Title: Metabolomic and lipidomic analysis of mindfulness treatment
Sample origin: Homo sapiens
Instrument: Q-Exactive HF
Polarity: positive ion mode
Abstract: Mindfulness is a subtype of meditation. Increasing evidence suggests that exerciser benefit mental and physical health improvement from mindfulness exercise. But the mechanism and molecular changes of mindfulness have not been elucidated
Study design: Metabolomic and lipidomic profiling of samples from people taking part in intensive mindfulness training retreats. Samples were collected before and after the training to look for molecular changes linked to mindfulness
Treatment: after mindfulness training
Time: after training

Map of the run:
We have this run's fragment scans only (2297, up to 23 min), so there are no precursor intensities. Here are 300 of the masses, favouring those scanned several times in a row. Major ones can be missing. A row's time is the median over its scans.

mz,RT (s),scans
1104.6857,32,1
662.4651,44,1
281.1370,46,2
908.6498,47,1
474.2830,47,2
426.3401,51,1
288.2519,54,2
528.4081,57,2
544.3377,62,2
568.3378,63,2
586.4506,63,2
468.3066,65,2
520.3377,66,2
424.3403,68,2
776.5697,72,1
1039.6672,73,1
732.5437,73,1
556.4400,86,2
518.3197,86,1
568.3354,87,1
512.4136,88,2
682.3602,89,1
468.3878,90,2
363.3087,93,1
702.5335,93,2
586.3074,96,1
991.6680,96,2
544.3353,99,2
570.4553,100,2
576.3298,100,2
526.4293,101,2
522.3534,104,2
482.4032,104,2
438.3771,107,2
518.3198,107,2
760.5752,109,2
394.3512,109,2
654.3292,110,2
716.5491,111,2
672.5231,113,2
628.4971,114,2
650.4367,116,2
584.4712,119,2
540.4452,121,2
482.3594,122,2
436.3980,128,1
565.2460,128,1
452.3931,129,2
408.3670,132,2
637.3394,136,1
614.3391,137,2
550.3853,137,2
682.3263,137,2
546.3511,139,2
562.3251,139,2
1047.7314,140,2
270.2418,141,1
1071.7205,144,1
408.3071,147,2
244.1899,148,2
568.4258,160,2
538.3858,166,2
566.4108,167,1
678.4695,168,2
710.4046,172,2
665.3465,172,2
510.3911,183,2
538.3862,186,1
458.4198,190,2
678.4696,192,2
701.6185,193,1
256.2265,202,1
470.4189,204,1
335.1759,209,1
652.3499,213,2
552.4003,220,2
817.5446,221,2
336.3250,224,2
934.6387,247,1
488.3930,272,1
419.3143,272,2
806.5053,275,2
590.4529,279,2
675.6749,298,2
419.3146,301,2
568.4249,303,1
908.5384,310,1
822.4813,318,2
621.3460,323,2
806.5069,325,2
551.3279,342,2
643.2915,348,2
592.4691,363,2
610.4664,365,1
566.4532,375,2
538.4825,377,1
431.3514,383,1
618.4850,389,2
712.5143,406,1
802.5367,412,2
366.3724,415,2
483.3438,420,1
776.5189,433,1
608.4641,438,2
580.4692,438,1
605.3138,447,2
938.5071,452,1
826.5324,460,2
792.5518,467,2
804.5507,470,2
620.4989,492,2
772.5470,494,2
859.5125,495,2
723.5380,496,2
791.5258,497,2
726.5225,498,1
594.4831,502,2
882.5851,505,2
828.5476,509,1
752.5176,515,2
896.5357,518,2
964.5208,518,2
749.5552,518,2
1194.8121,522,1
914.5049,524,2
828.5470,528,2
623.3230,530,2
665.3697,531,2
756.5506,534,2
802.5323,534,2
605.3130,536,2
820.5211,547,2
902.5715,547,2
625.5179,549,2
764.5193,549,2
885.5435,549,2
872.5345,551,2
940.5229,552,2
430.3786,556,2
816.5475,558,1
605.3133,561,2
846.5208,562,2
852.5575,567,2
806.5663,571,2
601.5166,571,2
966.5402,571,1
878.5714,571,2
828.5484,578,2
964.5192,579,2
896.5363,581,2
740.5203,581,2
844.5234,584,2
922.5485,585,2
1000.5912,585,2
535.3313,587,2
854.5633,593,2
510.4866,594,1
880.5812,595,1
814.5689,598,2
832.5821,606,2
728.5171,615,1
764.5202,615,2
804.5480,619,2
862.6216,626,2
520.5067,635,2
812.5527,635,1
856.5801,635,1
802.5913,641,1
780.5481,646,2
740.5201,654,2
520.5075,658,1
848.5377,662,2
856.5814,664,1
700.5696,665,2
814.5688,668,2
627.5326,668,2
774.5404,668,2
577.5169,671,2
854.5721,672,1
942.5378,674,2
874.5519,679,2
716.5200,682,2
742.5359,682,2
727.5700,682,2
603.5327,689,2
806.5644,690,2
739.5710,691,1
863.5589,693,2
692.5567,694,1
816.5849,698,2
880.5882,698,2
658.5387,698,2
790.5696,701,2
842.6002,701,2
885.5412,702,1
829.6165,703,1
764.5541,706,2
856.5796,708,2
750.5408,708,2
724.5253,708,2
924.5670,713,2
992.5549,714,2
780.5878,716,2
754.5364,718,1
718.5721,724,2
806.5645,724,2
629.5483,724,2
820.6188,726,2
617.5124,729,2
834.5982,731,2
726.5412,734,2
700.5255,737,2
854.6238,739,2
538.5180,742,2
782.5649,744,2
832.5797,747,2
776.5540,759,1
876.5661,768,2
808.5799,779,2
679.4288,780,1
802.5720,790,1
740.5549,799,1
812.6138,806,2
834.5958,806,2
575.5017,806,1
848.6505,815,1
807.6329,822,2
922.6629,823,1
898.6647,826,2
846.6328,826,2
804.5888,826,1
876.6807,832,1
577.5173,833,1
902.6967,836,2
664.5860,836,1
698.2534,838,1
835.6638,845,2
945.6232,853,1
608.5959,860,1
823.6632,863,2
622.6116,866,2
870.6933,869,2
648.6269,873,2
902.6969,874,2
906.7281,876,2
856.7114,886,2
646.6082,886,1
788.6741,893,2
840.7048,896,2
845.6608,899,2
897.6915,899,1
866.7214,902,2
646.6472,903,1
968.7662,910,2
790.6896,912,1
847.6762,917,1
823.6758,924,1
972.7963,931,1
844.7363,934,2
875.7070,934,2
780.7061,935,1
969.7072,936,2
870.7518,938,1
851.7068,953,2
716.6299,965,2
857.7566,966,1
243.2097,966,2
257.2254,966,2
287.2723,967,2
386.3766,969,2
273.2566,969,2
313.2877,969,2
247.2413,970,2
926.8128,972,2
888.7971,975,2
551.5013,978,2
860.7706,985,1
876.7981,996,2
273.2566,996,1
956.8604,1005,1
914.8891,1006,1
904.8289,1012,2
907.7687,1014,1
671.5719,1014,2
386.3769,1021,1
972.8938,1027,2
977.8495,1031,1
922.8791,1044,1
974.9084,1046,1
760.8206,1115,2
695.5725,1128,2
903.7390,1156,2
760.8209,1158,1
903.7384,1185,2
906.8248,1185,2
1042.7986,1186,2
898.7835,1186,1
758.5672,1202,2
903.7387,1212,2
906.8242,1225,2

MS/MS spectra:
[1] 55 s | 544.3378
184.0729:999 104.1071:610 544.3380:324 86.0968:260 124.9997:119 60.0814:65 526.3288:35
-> Level 3: LPC 20:4 | C28H50NO7P | [M+H]+.
Annotated peaks:
  544.3380 precursor
  184.0729 C5H15NO4P+
  124.9997 C2H6O4P+
  104.1071 C5H14NO+
  86.0968 C5H12N+
  60.0814 C3H10N+

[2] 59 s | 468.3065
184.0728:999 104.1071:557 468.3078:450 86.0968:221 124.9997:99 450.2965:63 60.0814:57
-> Level 3: LPC 14:0 | C22H46NO7P | [M+H]+.
Annotated peaks:
  468.3078 precursor
  450.2965 C22H45NO6P+ (H2O lost)
  184.0728 C5H15NO4P+
  124.9997 C2H6O4P+
  104.1071 C5H14NO+
  86.0968 C5H12N+
  60.0814 C3H10N+

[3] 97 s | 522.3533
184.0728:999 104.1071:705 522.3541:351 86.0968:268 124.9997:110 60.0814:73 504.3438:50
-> Fragments are those of a lysophosphatidylcholine. Mass fits LPC 18:1, C26H52NO7P, as [M+H]+.
Annotated peaks:
  522.3541 precursor
  504.3438 C26H51NO6P+ (H2O lost)
  184.0728 C5H15NO4P+
  124.9997 C2H6O4P+
  104.1071 C5H14NO+
  86.0968 C5H12N+
  60.0814 C3H10N+

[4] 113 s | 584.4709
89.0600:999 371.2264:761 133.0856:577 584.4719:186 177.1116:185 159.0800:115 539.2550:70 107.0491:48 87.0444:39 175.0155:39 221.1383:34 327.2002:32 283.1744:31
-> Tentatively CCCCCCCCCCCCCCOCCOCCOCCOCCOCCOCCOCCOCCO or a related isomer (C30H62O9, [M+NH4]+).
Annotated peaks:
  584.4719 precursor
  371.2264 C16H35O9+
  177.1116 C8H17O4+
  159.0800 C11H11O+
  133.0856 C6H13O3+
  107.0491 C7H7O+
  89.0600 C4H9O2+

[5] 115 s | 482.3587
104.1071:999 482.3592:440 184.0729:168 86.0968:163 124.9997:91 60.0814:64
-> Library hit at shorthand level: LPC O-16:0 | C24H52NO6P | [M+H]+.
Annotated peaks:
  482.3592 precursor
  184.0729 C5H15NO4P+
  124.9997 C2H6O4P+
  104.1071 C5H14NO+
  86.0968 C5H12N+
  60.0814 C3H10N+

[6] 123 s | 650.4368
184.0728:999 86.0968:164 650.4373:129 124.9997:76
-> Probably PC 25:1;O, C33H65NO9P, as [M]+.
Annotated peaks:
  650.4373 precursor
  184.0728 C5H15NO4P+
  124.9997 C2H6O4P+
  86.0968 C5H12N+

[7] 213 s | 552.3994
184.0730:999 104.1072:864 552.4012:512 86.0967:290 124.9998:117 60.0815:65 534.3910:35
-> [M+H]+ of LPC 20:0, C28H58NO7P (rule-based lipid annotation).
Annotated peaks:
  552.4012 precursor
  184.0730 C5H15NO4P+
  124.9998 C2H6O4P+
  104.1072 C5H14NO+
  86.0967 C5H12N+
  60.0815 C3H10N+

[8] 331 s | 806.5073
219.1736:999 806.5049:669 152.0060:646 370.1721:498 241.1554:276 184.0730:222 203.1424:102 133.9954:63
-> Tentatively Irganox 3114, CC(C)(C)c1cc(Cn2c(=O)n(Cc3cc(C(C)(C)C)c(O)c(C(C)(C)C)c3)c(=O)n(Cc3cc(C(C)(C)C)c(O)c(C(C)(C)C)c3)c2=O)cc(C(C)(C)C)c1O (C48H69N3O6, [M+Na]+).
Annotated peaks:
  806.5049 precursor
  370.1721 C29H22+•
  219.1736 C15H23O+
  203.1424 C14H19O+
  152.0060 C3H3N3NaO3+
  133.9954 C3HN3NaO2+
Candidates for C48H69N3O6 [M+Na]+, with the chance of each:
  Irganox 3114, CC(C)(C)c1cc(Cn2c(=O)n(Cc3cc(C(C)(C)C)c(O)c(C(C)(C)C)c3)c(=O)n(Cc3cc(C(C)(C)C)c(O)c(C(C)(C)C)c3)c2=O)cc(C(C)(C)C)c1O (0.68)
  not listed (0.32)

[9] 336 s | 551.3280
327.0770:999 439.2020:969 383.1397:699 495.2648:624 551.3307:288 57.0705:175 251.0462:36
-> Tentatively bis(2,4-ditert-butylphenyl) phenyl phosphate, CC(C)(C)c1ccc(OP(=O)(Oc2ccccc2)Oc2ccc(C(C)(C)C)cc2C(C)(C)C)c(C(C)(C)C)c1 (C34H47O4P, [M+H]+).
Annotated peaks:
  551.3307 precursor
  495.2648 C30H40O4P+ (C4H8 lost)
  439.2020 C26H32O4P+
  383.1397 C22H24O4P+
  327.0770 C18H16O4P+
  57.0705 C4H9+
Candidates for C34H47O4P [M+H]+, with the chance of each:
  bis(2,4-ditert-butylphenyl) phenyl phosphate, CC(C)(C)c1ccc(OP(=O)(Oc2ccccc2)Oc2ccc(C(C)(C)C)cc2C(C)(C)C)c(C(C)(C)C)c1 (0.68)
  not listed (0.32)

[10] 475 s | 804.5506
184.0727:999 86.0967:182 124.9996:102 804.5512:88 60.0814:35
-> phosphatidylcholine; PC 38:7; C46H78NO8P; [M+H]+.
Annotated peaks:
  804.5512 precursor
  184.0727 C5H15NO4P+
  124.9996 C2H6O4P+
  86.0967 C5H12N+

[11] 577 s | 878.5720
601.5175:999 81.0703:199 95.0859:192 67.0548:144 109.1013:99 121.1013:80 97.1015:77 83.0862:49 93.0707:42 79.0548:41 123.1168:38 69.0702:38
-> Lipid: PI 36:3 (C45H81O13P, [M+NH4]+). Sum composition; the individual chains are not resolved.
Annotated peaks:
  601.5175 C39H69O4+
  121.1013 C9H13+
  109.1013 C8H13+
  97.1015 C7H13+
  95.0859 C7H11+
  93.0707 C7H9+
  83.0862 C6H11+
  81.0703 C6H9+
  79.0548 C6H7+
  67.0548 C5H7+

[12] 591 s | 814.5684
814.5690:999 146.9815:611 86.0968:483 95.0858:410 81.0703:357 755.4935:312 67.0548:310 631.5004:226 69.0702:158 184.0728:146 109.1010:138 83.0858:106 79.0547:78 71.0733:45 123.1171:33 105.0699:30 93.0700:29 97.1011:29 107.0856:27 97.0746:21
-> Probably PC O-38:6, C46H82NO7P, as [M+Na]+. This ion alone may not settle the call.
Annotated peaks:
  814.5690 precursor
  146.9815 C2H5NaO4P+
  123.1171 C9H15+
  109.1010 C8H13+
  107.0856 C8H11+
  105.0699 C8H9+
  97.1011 C7H13+
  95.0858 C7H11+
  93.0700 C7H9+
  86.0968 C5H12N+
  83.0858 C6H11+
  81.0703 C6H9+
  79.0547 C6H7+
  69.0702 C5H9+
  67.0548 C5H7+

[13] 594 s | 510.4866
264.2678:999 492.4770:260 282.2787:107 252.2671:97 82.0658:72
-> The fragments point to ceramide: Cer 18:1;O2/14:0, C32H63NO3, [M+H]+.
Annotated peaks:
  492.4770 C32H62NO2+ (H2O lost)
  282.2787 C18H36NO+
  264.2678 C18H34N+
  82.0658 C5H8N+

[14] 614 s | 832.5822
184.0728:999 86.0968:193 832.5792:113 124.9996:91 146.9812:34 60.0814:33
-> [M+H]+ of PC 40:7, C48H82NO8P.
Annotated peaks:
  832.5792 precursor
  184.0728 C5H15NO4P+
  124.9996 C2H6O4P+
  86.0968 C5H12N+

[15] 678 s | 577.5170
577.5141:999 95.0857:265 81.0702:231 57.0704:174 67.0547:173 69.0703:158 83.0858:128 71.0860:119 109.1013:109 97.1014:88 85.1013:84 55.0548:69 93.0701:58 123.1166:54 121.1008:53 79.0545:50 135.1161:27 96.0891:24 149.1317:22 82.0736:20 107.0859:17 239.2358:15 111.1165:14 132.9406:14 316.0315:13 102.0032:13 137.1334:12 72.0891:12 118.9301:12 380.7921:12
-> Lipid DG 34:1 (C37H70O5, [M+H-H2O]+), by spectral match.
Annotated peaks:
  577.5141 precursor
  149.1317 C11H17+
  137.1334 C10H17+
  135.1161 C10H15+
  123.1166 C9H15+
  121.1008 C9H13+
  111.1165 C8H15+
  109.1013 C8H13+
  107.0859 C8H11+
  97.1014 C7H13+
  95.0857 C7H11+
  93.0701 C7H9+
  85.1013 C6H13+
  83.0858 C6H11+
  81.0702 C6H9+
  79.0545 C6H7+
  71.0860 C5H11+
  69.0703 C5H9+
  67.0547 C5H7+
  57.0704 C4H9+
  55.0548 C4H7+

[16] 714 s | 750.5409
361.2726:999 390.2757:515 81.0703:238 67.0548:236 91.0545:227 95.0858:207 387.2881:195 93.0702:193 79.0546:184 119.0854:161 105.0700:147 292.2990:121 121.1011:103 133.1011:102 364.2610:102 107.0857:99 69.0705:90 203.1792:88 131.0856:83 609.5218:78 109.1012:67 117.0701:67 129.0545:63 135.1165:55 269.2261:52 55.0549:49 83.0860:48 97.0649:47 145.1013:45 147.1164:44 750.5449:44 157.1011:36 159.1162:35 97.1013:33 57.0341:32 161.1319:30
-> [M+H]+ of PE O-38:6, C43H76NO7P; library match, given at the level the spectrum supports.
Annotated peaks:
  750.5449 precursor
  390.2757 C20H41NO4P+
  387.2881 C25H39O3+
  364.2610 C18H39NO4P+
  361.2726 C23H37O3+
  292.2990 C20H38N+
  269.2261 C20H29+
  203.1792 C15H23+
  161.1319 C12H17+
  159.1162 C12H15+
  157.1011 C12H13+
  145.1013 C11H13+
  135.1165 C10H15+
  133.1011 C10H13+
  131.0856 C10H11+
  129.0545 C6H9O3+
  121.1011 C9H13+
  119.0854 C9H11+
  117.0701 C9H9+
  109.1012 C8H13+
  107.0857 C8H11+
  105.0700 C8H9+
  97.0649 C6H9O+
  95.0858 C7H11+
  93.0702 C7H9+
  91.0545 C7H7+
  83.0860 C6H11+
  81.0703 C6H9+
  79.0546 C6H7+
  67.0548 C5H7+

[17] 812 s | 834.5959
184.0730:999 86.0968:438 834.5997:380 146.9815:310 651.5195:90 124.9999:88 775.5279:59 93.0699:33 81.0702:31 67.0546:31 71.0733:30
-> [M+H]+ of PC 40:6, C48H84NO8P.
Annotated peaks:
  834.5997 precursor
  775.5279 C45H76O8P+ (C3H9N lost)
  184.0730 C5H15NO4P+
  124.9999 C2H6O4P+
  86.0968 C5H12N+

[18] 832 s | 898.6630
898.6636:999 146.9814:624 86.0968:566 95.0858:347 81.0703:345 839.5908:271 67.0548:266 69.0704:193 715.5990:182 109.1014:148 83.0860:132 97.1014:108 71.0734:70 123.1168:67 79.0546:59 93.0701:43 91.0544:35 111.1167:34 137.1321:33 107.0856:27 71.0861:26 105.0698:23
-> [M+Na]+ of PC O-44:6, C52H94NO7P. This ion alone may not settle the call.
Annotated peaks:
  898.6636 precursor
  839.5908 C49H85NaO7P+ (C3H9N lost)
  146.9814 C2H5NaO4P+
  137.1321 C10H17+
  123.1168 C9H15+
  111.1167 C8H15+
  109.1014 C8H13+
  107.0856 C8H11+
  97.1014 C7H13+
  95.0858 C7H11+
  93.0701 C7H9+
  91.0544 C7H7+
  86.0968 C5H12N+
  83.0860 C6H11+
  81.0703 C6H9+
  79.0546 C6H7+
  71.0861 C5H11+
  69.0704 C5H9+
  67.0548 C5H7+

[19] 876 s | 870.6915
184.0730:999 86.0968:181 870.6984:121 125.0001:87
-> Level 3: PC 42:2 | C50H96NO8P | [M+H]+. Sum composition; the individual chains are not resolved.
Annotated peaks:
  870.6984 precursor
  184.0730 C5H15NO4P+
  125.0001 C2H6O4P+
  86.0968 C5H12N+

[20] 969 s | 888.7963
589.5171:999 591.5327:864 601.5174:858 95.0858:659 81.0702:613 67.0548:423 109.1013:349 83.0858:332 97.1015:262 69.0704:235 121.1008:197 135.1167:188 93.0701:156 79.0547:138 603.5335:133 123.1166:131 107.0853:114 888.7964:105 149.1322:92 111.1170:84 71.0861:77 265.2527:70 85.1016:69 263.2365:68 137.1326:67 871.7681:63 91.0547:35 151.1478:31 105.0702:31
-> triacylglycerol; TG 53:3; C56H102O6; [M+NH4]+.
Annotated peaks:
  888.7964 precursor
  603.5335 C39H71O4+
  601.5174 C39H69O4+
  591.5327 C38H71O4+
  589.5171 C38H69O4+
  265.2527 C18H33O+
  263.2365 C18H31O+
  149.1322 C11H17+
  137.1326 C10H17+
  135.1167 C10H15+
  123.1166 C9H15+
  121.1008 C9H13+
  111.1170 C8H15+
  109.1013 C8H13+
  107.0853 C8H11+
  97.1015 C7H13+
  95.0858 C7H11+
  93.0701 C7H9+
  85.1016 C6H13+
  83.0858 C6H11+
  81.0702 C6H9+
  79.0547 C6H7+
  71.0861 C5H11+
  69.0704 C5H9+
  67.0548 C5H7+

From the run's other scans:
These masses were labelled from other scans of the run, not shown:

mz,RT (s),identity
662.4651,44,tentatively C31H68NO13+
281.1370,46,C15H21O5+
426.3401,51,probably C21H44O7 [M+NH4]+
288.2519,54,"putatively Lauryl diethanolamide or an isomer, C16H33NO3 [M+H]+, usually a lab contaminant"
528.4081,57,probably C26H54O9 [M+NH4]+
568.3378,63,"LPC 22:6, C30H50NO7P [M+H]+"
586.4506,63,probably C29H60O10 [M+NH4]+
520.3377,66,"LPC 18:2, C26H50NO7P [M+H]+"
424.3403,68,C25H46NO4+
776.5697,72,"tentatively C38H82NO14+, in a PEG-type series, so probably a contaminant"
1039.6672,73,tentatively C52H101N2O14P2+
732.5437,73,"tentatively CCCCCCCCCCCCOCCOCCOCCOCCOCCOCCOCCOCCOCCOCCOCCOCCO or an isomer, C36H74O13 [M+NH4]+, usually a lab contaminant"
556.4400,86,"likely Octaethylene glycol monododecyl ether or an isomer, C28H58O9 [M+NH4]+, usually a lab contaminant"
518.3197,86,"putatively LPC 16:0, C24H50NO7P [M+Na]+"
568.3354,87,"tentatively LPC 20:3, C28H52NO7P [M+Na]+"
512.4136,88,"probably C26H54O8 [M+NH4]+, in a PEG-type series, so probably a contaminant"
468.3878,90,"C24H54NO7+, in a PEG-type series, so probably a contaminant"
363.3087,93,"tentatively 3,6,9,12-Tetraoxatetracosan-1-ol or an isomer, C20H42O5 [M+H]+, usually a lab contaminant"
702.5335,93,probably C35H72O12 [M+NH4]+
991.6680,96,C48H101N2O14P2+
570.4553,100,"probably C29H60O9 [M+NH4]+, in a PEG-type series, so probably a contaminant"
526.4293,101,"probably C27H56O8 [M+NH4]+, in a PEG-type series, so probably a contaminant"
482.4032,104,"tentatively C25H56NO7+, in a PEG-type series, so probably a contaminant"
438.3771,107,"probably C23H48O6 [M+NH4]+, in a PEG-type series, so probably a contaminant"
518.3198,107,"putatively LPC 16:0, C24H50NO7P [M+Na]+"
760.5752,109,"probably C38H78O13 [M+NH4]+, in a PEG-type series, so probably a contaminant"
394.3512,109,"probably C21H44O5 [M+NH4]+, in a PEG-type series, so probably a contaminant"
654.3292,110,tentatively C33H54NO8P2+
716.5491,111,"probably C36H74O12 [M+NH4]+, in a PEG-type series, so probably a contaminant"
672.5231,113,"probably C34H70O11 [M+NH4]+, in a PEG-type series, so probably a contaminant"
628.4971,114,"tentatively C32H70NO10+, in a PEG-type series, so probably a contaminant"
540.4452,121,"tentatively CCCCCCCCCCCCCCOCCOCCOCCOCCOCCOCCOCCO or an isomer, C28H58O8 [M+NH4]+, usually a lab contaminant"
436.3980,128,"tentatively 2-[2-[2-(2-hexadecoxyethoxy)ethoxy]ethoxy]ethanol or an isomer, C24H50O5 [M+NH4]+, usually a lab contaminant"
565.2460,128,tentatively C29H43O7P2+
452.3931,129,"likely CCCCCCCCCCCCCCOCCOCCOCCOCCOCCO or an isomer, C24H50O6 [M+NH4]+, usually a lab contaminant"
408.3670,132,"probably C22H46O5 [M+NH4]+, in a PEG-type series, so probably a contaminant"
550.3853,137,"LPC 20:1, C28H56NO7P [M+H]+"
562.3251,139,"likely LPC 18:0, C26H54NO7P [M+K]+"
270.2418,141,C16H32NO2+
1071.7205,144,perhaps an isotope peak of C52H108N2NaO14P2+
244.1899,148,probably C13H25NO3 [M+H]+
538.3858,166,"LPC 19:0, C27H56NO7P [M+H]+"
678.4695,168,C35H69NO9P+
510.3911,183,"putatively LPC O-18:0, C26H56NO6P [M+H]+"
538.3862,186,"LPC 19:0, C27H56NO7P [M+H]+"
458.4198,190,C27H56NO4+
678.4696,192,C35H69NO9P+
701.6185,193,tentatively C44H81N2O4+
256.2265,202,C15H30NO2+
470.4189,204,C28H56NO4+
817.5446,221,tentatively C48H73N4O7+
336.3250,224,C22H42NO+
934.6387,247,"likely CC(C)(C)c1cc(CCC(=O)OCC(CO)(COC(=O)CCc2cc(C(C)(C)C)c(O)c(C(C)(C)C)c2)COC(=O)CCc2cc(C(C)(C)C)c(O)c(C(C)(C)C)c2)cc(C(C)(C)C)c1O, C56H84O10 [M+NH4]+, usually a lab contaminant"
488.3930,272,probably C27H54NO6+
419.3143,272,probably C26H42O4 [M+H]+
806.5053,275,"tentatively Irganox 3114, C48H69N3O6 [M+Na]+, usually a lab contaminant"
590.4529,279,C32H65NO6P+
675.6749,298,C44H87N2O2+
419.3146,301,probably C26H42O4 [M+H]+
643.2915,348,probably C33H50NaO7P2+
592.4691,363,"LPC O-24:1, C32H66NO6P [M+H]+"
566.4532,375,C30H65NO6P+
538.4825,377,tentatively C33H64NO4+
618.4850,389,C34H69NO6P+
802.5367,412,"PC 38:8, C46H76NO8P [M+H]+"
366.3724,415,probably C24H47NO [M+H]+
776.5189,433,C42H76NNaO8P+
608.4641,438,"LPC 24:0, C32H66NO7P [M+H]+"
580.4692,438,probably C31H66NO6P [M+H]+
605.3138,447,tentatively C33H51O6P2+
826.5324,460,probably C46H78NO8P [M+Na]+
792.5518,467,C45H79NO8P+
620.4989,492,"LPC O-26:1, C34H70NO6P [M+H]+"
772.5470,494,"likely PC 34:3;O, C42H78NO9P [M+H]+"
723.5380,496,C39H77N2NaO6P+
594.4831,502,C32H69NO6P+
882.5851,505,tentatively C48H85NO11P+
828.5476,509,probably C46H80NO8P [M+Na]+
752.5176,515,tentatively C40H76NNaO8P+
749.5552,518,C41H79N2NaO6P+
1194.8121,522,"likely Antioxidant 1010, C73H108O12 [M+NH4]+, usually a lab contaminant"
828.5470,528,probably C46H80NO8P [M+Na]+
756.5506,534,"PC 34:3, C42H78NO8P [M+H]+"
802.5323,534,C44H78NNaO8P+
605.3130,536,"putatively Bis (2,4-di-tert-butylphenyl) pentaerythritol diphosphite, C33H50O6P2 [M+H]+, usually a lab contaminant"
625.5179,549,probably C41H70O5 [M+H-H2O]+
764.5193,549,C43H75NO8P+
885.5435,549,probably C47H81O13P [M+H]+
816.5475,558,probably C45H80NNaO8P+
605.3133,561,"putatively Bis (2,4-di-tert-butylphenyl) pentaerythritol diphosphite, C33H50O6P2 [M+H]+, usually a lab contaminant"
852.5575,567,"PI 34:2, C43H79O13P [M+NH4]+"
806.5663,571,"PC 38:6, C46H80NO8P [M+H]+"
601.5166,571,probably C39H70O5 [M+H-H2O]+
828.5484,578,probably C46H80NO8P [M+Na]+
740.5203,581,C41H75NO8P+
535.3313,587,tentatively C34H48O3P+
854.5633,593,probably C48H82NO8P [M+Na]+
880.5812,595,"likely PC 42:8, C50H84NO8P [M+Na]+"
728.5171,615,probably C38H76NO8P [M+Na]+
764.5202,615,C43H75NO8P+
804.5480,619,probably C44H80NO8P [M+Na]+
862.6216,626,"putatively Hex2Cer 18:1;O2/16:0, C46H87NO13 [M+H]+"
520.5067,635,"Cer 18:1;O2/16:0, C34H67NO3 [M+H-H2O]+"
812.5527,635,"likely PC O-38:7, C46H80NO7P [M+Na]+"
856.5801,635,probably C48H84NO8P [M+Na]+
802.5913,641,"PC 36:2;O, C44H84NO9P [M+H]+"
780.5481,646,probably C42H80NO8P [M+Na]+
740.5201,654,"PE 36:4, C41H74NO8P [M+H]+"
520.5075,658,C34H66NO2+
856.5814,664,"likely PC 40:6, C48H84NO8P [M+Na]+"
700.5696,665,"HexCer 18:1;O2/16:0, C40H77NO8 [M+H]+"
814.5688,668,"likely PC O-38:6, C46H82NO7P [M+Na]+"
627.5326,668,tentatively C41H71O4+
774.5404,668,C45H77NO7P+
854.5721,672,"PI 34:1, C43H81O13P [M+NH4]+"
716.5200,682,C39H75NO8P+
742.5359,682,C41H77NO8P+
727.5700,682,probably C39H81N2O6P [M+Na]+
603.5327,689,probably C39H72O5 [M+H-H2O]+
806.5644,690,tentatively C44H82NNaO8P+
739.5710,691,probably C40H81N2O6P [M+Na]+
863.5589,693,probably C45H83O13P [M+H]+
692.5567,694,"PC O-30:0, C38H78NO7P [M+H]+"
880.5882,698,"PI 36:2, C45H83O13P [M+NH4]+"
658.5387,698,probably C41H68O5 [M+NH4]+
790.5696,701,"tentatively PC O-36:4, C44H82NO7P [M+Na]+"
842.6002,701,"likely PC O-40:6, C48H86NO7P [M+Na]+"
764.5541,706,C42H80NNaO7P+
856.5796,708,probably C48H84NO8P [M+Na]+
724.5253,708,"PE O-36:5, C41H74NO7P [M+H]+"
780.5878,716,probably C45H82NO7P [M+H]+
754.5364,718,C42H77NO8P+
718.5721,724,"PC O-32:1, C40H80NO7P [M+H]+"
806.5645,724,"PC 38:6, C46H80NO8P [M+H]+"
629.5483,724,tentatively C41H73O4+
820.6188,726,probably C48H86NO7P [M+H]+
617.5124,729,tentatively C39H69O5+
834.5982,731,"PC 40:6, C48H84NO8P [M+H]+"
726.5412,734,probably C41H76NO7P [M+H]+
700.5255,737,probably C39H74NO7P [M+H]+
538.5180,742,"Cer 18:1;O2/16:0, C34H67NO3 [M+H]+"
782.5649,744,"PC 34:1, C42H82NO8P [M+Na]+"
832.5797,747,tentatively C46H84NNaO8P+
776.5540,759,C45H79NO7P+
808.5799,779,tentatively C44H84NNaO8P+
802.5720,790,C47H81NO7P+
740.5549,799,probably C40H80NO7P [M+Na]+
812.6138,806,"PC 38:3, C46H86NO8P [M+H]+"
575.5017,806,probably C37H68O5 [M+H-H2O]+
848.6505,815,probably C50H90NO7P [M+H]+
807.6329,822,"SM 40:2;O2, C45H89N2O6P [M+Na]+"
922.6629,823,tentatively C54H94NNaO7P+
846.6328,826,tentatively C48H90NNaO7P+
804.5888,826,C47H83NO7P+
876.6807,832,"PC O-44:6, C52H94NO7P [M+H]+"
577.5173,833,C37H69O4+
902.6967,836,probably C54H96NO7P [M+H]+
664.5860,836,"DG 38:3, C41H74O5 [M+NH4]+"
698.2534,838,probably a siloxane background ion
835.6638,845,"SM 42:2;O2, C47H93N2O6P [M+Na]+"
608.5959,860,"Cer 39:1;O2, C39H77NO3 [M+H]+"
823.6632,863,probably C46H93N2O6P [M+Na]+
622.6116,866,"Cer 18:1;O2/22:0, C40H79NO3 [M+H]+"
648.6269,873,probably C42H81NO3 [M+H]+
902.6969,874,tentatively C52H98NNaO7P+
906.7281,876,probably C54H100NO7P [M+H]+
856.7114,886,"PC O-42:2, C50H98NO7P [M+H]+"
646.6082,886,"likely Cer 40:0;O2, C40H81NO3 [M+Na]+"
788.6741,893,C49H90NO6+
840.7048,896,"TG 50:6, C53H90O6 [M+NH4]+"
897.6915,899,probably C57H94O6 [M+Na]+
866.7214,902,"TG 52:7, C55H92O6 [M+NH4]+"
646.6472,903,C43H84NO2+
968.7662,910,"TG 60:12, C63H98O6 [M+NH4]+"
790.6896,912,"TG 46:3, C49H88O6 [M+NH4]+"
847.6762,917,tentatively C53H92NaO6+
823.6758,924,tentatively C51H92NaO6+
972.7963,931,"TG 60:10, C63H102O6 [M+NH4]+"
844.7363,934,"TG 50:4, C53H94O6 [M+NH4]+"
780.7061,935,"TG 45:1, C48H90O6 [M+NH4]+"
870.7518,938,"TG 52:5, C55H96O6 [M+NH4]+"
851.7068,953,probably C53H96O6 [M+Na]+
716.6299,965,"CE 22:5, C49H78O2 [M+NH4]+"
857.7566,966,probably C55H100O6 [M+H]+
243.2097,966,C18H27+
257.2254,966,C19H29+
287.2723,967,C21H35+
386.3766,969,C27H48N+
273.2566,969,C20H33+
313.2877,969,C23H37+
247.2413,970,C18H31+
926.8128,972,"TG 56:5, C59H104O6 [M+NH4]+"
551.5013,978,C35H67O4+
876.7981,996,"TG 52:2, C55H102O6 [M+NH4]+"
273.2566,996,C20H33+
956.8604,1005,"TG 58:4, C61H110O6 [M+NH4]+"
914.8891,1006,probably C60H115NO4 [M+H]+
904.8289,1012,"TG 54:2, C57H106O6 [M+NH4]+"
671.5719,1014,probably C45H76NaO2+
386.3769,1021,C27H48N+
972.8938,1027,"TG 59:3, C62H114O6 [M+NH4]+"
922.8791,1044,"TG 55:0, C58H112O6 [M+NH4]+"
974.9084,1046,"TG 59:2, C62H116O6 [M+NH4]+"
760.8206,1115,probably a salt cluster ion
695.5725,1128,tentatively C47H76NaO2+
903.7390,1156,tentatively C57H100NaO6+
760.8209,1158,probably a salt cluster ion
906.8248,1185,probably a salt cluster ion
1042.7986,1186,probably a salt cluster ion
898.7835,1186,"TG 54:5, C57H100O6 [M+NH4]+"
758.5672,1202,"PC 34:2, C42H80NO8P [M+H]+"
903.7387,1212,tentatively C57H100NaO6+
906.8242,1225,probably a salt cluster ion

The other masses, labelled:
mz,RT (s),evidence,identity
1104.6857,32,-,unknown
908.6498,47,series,"likely an ethoxylated polymer, one of a series 44.026 Da apart in neutral mass"
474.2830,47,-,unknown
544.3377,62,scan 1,"LPC 20:4, C28H50NO7P [M+H]+"
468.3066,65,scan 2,"LPC 14:0, C22H46NO7P [M+H]+"
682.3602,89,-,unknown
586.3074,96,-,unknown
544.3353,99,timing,probably [M+Na]+ of the molecule that gives 522.3534 (LPC 18:1)
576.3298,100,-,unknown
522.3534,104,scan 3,"LPC 18:1, C26H52NO7P [M+H]+"
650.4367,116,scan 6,"likely PC 25:1;O, C33H65NO9P [M]+"
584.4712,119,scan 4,"tentatively CCCCCCCCCCCCCCOCCOCCOCCOCCOCCOCCOCCOCCO or an isomer, C30H62O9 [M+NH4]+, usually a lab contaminant"
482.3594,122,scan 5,"putatively LPC O-16:0, C24H52NO6P [M+H]+"
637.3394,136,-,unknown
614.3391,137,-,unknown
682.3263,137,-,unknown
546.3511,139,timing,probably [M+Na]+ of the molecule that gives 562.3251 (likely LPC 18:0)
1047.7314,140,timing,probably [2M+H]+ of the molecule that gives 562.3251 (likely LPC 18:0)
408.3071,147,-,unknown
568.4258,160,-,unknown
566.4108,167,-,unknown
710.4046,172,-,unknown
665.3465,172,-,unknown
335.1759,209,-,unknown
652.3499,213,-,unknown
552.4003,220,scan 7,"LPC 20:0, C28H58NO7P [M+H]+"
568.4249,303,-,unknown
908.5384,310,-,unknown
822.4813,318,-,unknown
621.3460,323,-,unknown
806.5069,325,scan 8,"tentatively Irganox 3114, C48H69N3O6 [M+Na]+, usually a lab contaminant"
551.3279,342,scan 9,"tentatively bis(2,4-ditert-butylphenyl) phenyl phosphate, C34H47O4P [M+H]+, usually a lab contaminant"
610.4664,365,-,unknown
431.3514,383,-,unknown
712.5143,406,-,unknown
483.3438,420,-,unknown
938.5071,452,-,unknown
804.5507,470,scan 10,"PC 38:7, C46H78NO8P [M+H]+"
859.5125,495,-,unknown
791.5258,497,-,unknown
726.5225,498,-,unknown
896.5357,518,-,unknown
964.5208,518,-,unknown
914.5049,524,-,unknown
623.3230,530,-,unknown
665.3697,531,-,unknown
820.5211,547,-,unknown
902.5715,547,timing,probably [M+NH4]+ of the molecule that gives 885.5435 (C47H81O13P)
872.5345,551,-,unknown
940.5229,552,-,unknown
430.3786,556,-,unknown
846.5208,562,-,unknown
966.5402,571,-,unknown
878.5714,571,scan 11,"PI 36:3, C45H81O13P [M+NH4]+"
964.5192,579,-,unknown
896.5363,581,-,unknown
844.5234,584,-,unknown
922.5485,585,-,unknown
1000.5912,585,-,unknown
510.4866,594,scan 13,"Cer 18:1;O2/14:0, C32H63NO3 [M+H]+"
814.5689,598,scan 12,"likely PC O-38:6, C46H82NO7P [M+Na]+"
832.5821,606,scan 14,"PC 40:7, C48H82NO8P [M+H]+"
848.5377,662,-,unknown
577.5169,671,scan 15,"putatively DG 34:1, C37H70O5 [M+H-H2O]+"
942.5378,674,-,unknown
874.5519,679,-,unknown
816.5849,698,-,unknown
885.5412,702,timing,probably [M+Na]+ of the molecule that gives 880.5882 (PI 36:2)
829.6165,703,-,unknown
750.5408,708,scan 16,"putatively PE O-38:6, C43H76NO7P [M+H]+"
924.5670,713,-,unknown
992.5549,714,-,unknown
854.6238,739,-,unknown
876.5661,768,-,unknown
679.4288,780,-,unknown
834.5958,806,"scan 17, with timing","PC 40:6, C48H84NO8P [M+H]+, though it may just be [M+Na]+ of the molecule that gives 812.6138 (PC 38:3)"
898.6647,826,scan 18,"likely PC O-44:6, C52H94NO7P [M+Na]+"
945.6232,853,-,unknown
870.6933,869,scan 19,"PC 42:2, C50H96NO8P [M+H]+"
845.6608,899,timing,probably [M+Na]+ of the molecule that gives 840.7048 (TG 50:6)
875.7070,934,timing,probably [M+Na]+ of the molecule that gives 870.7518 (TG 52:5)
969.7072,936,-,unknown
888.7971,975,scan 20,"TG 53:3, C56H102O6 [M+NH4]+"
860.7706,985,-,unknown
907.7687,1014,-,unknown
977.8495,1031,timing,probably [M+Na]+ of the molecule that gives 972.8938 (TG 59:3)
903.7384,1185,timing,probably [M+Na]+ of the molecule that gives 898.7835 (TG 54:5)

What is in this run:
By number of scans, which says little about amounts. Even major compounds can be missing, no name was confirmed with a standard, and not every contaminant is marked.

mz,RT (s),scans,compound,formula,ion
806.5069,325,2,"tentatively Irganox 3114, usually a lab contaminant",C48H69N3O6,[M+Na]+
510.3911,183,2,putatively LPC O-18:0,C26H56NO6P,[M+H]+
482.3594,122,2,putatively LPC O-16:0,C24H52NO6P,[M+H]+
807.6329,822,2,SM 40:2;O2,C45H89N2O6P,[M+Na]+
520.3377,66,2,LPC 18:2,C26H50NO7P,[M+H]+
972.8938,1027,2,TG 59:3,C62H114O6,[M+NH4]+
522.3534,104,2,LPC 18:1,C26H52NO7P,[M+H]+
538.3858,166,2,LPC 19:0,C27H56NO7P,[M+H]+
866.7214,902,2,TG 52:7,C55H92O6,[M+NH4]+
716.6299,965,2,CE 22:5,C49H78O2,[M+NH4]+
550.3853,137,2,LPC 20:1,C28H56NO7P,[M+H]+
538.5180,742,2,Cer 18:1;O2/16:0,C34H67NO3,[M+H]+
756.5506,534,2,PC 34:3,C42H78NO8P,[M+H]+
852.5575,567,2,PI 34:2,C43H79O13P,[M+NH4]+
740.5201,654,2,PE 36:4,C41H74NO8P,[M+H]+
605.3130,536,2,"putatively Bis (2,4-di-tert-butylphenyl) pentaerythritol diphosphite, usually a lab contaminant",C33H50O6P2,[M+H]+
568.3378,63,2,LPC 22:6,C30H50NO7P,[M+H]+
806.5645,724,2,PC 38:6,C46H80NO8P,[M+H]+
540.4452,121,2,"tentatively CCCCCCCCCCCCCCOCCOCCOCCOCCOCCOCCOCCO or an isomer, usually a lab contaminant",C28H58O8,[M+NH4]+
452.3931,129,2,"likely CCCCCCCCCCCCCCOCCOCCOCCOCCOCCO or an isomer, usually a lab contaminant",C24H50O6,[M+NH4]+
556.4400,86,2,"likely Octaethylene glycol monododecyl ether or an isomer, usually a lab contaminant",C28H58O9,[M+NH4]+
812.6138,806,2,PC 38:3,C46H86NO8P,[M+H]+
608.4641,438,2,LPC 24:0,C32H66NO7P,[M+H]+
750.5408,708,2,putatively PE O-38:6,C43H76NO7P,[M+H]+
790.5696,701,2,tentatively PC O-36:4,C44H82NO7P,[M+Na]+
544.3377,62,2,LPC 20:4,C28H50NO7P,[M+H]+
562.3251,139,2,likely LPC 18:0,C26H54NO7P,[M+K]+
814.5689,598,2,likely PC O-38:6,C46H82NO7P,[M+Na]+
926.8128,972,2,TG 56:5,C59H104O6,[M+NH4]+
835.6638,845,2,SM 42:2;O2,C47H93N2O6P,[M+Na]+
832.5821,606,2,PC 40:7,C48H82NO8P,[M+H]+
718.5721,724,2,PC O-32:1,C40H80NO7P,[M+H]+
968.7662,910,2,TG 60:12,C63H98O6,[M+NH4]+
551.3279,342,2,"tentatively bis(2,4-ditert-butylphenyl) phenyl phosphate, usually a lab contaminant",C34H47O4P,[M+H]+
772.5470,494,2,likely PC 34:3;O,C42H78NO9P,[M+H]+
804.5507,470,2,PC 38:7,C46H78NO8P,[M+H]+
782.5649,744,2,PC 34:1,C42H82NO8P,[M+Na]+
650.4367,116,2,likely PC 25:1;O,C33H65NO9P,[M]+
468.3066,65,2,LPC 14:0,C22H46NO7P,[M+H]+
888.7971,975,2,TG 53:3,C56H102O6,[M+NH4]+
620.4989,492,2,LPC O-26:1,C34H70NO6P,[M+H]+
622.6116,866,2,Cer 18:1;O2/22:0,C40H79NO3,[M+H]+
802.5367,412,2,PC 38:8,C46H76NO8P,[M+H]+
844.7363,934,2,TG 50:4,C53H94O6,[M+NH4]+
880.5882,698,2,PI 36:2,C45H83O13P,[M+NH4]+
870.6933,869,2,PC 42:2,C50H96NO8P,[M+H]+
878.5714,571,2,PI 36:3,C45H81O13P,[M+NH4]+
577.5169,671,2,putatively DG 34:1,C37H70O5,[M+H-H2O]+
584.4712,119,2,"tentatively CCCCCCCCCCCCCCOCCOCCOCCOCCOCCOCCOCCOCCO or an isomer, usually a lab contaminant",C30H62O9,[M+NH4]+
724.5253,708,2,PE O-36:5,C41H74NO7P,[M+H]+
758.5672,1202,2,PC 34:2,C42H80NO8P,[M+H]+
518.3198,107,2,putatively LPC 16:0,C24H50NO7P,[M+Na]+
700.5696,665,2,HexCer 18:1;O2/16:0,C40H77NO8,[M+H]+
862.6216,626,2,putatively Hex2Cer 18:1;O2/16:0,C46H87NO13,[M+H]+
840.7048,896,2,TG 50:6,C53H90O6,[M+NH4]+
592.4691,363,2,LPC O-24:1,C32H66NO6P,[M+H]+
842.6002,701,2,likely PC O-40:6,C48H86NO7P,[M+Na]+
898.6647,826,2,likely PC O-44:6,C52H94NO7P,[M+Na]+
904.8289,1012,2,TG 54:2,C57H106O6,[M+NH4]+
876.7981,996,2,TG 52:2,C55H102O6,[M+NH4]+
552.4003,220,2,LPC 20:0,C28H58NO7P,[M+H]+
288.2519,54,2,"putatively Lauryl diethanolamide or an isomer, usually a lab contaminant",C16H33NO3,[M+H]+
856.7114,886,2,PC O-42:2,C50H98NO7P,[M+H]+
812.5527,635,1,likely PC O-38:7,C46H80NO7P,[M+Na]+
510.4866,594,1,Cer 18:1;O2/14:0,C32H63NO3,[M+H]+
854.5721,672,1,PI 34:1,C43H81O13P,[M+NH4]+
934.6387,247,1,"likely CC(C)(C)c1cc(CCC(=O)OCC(CO)(COC(=O)CCc2cc(C(C)(C)C)c(O)c(C(C)(C)C)c2)COC(=O)CCc2cc(C(C)(C)C)c(O)c(C(C)(C)C)c2)cc(C(C)(C)C)c1O, usually a lab contaminant",C56H84O10,[M+NH4]+
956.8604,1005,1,TG 58:4,C61H110O6,[M+NH4]+
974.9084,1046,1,TG 59:2,C62H116O6,[M+NH4]+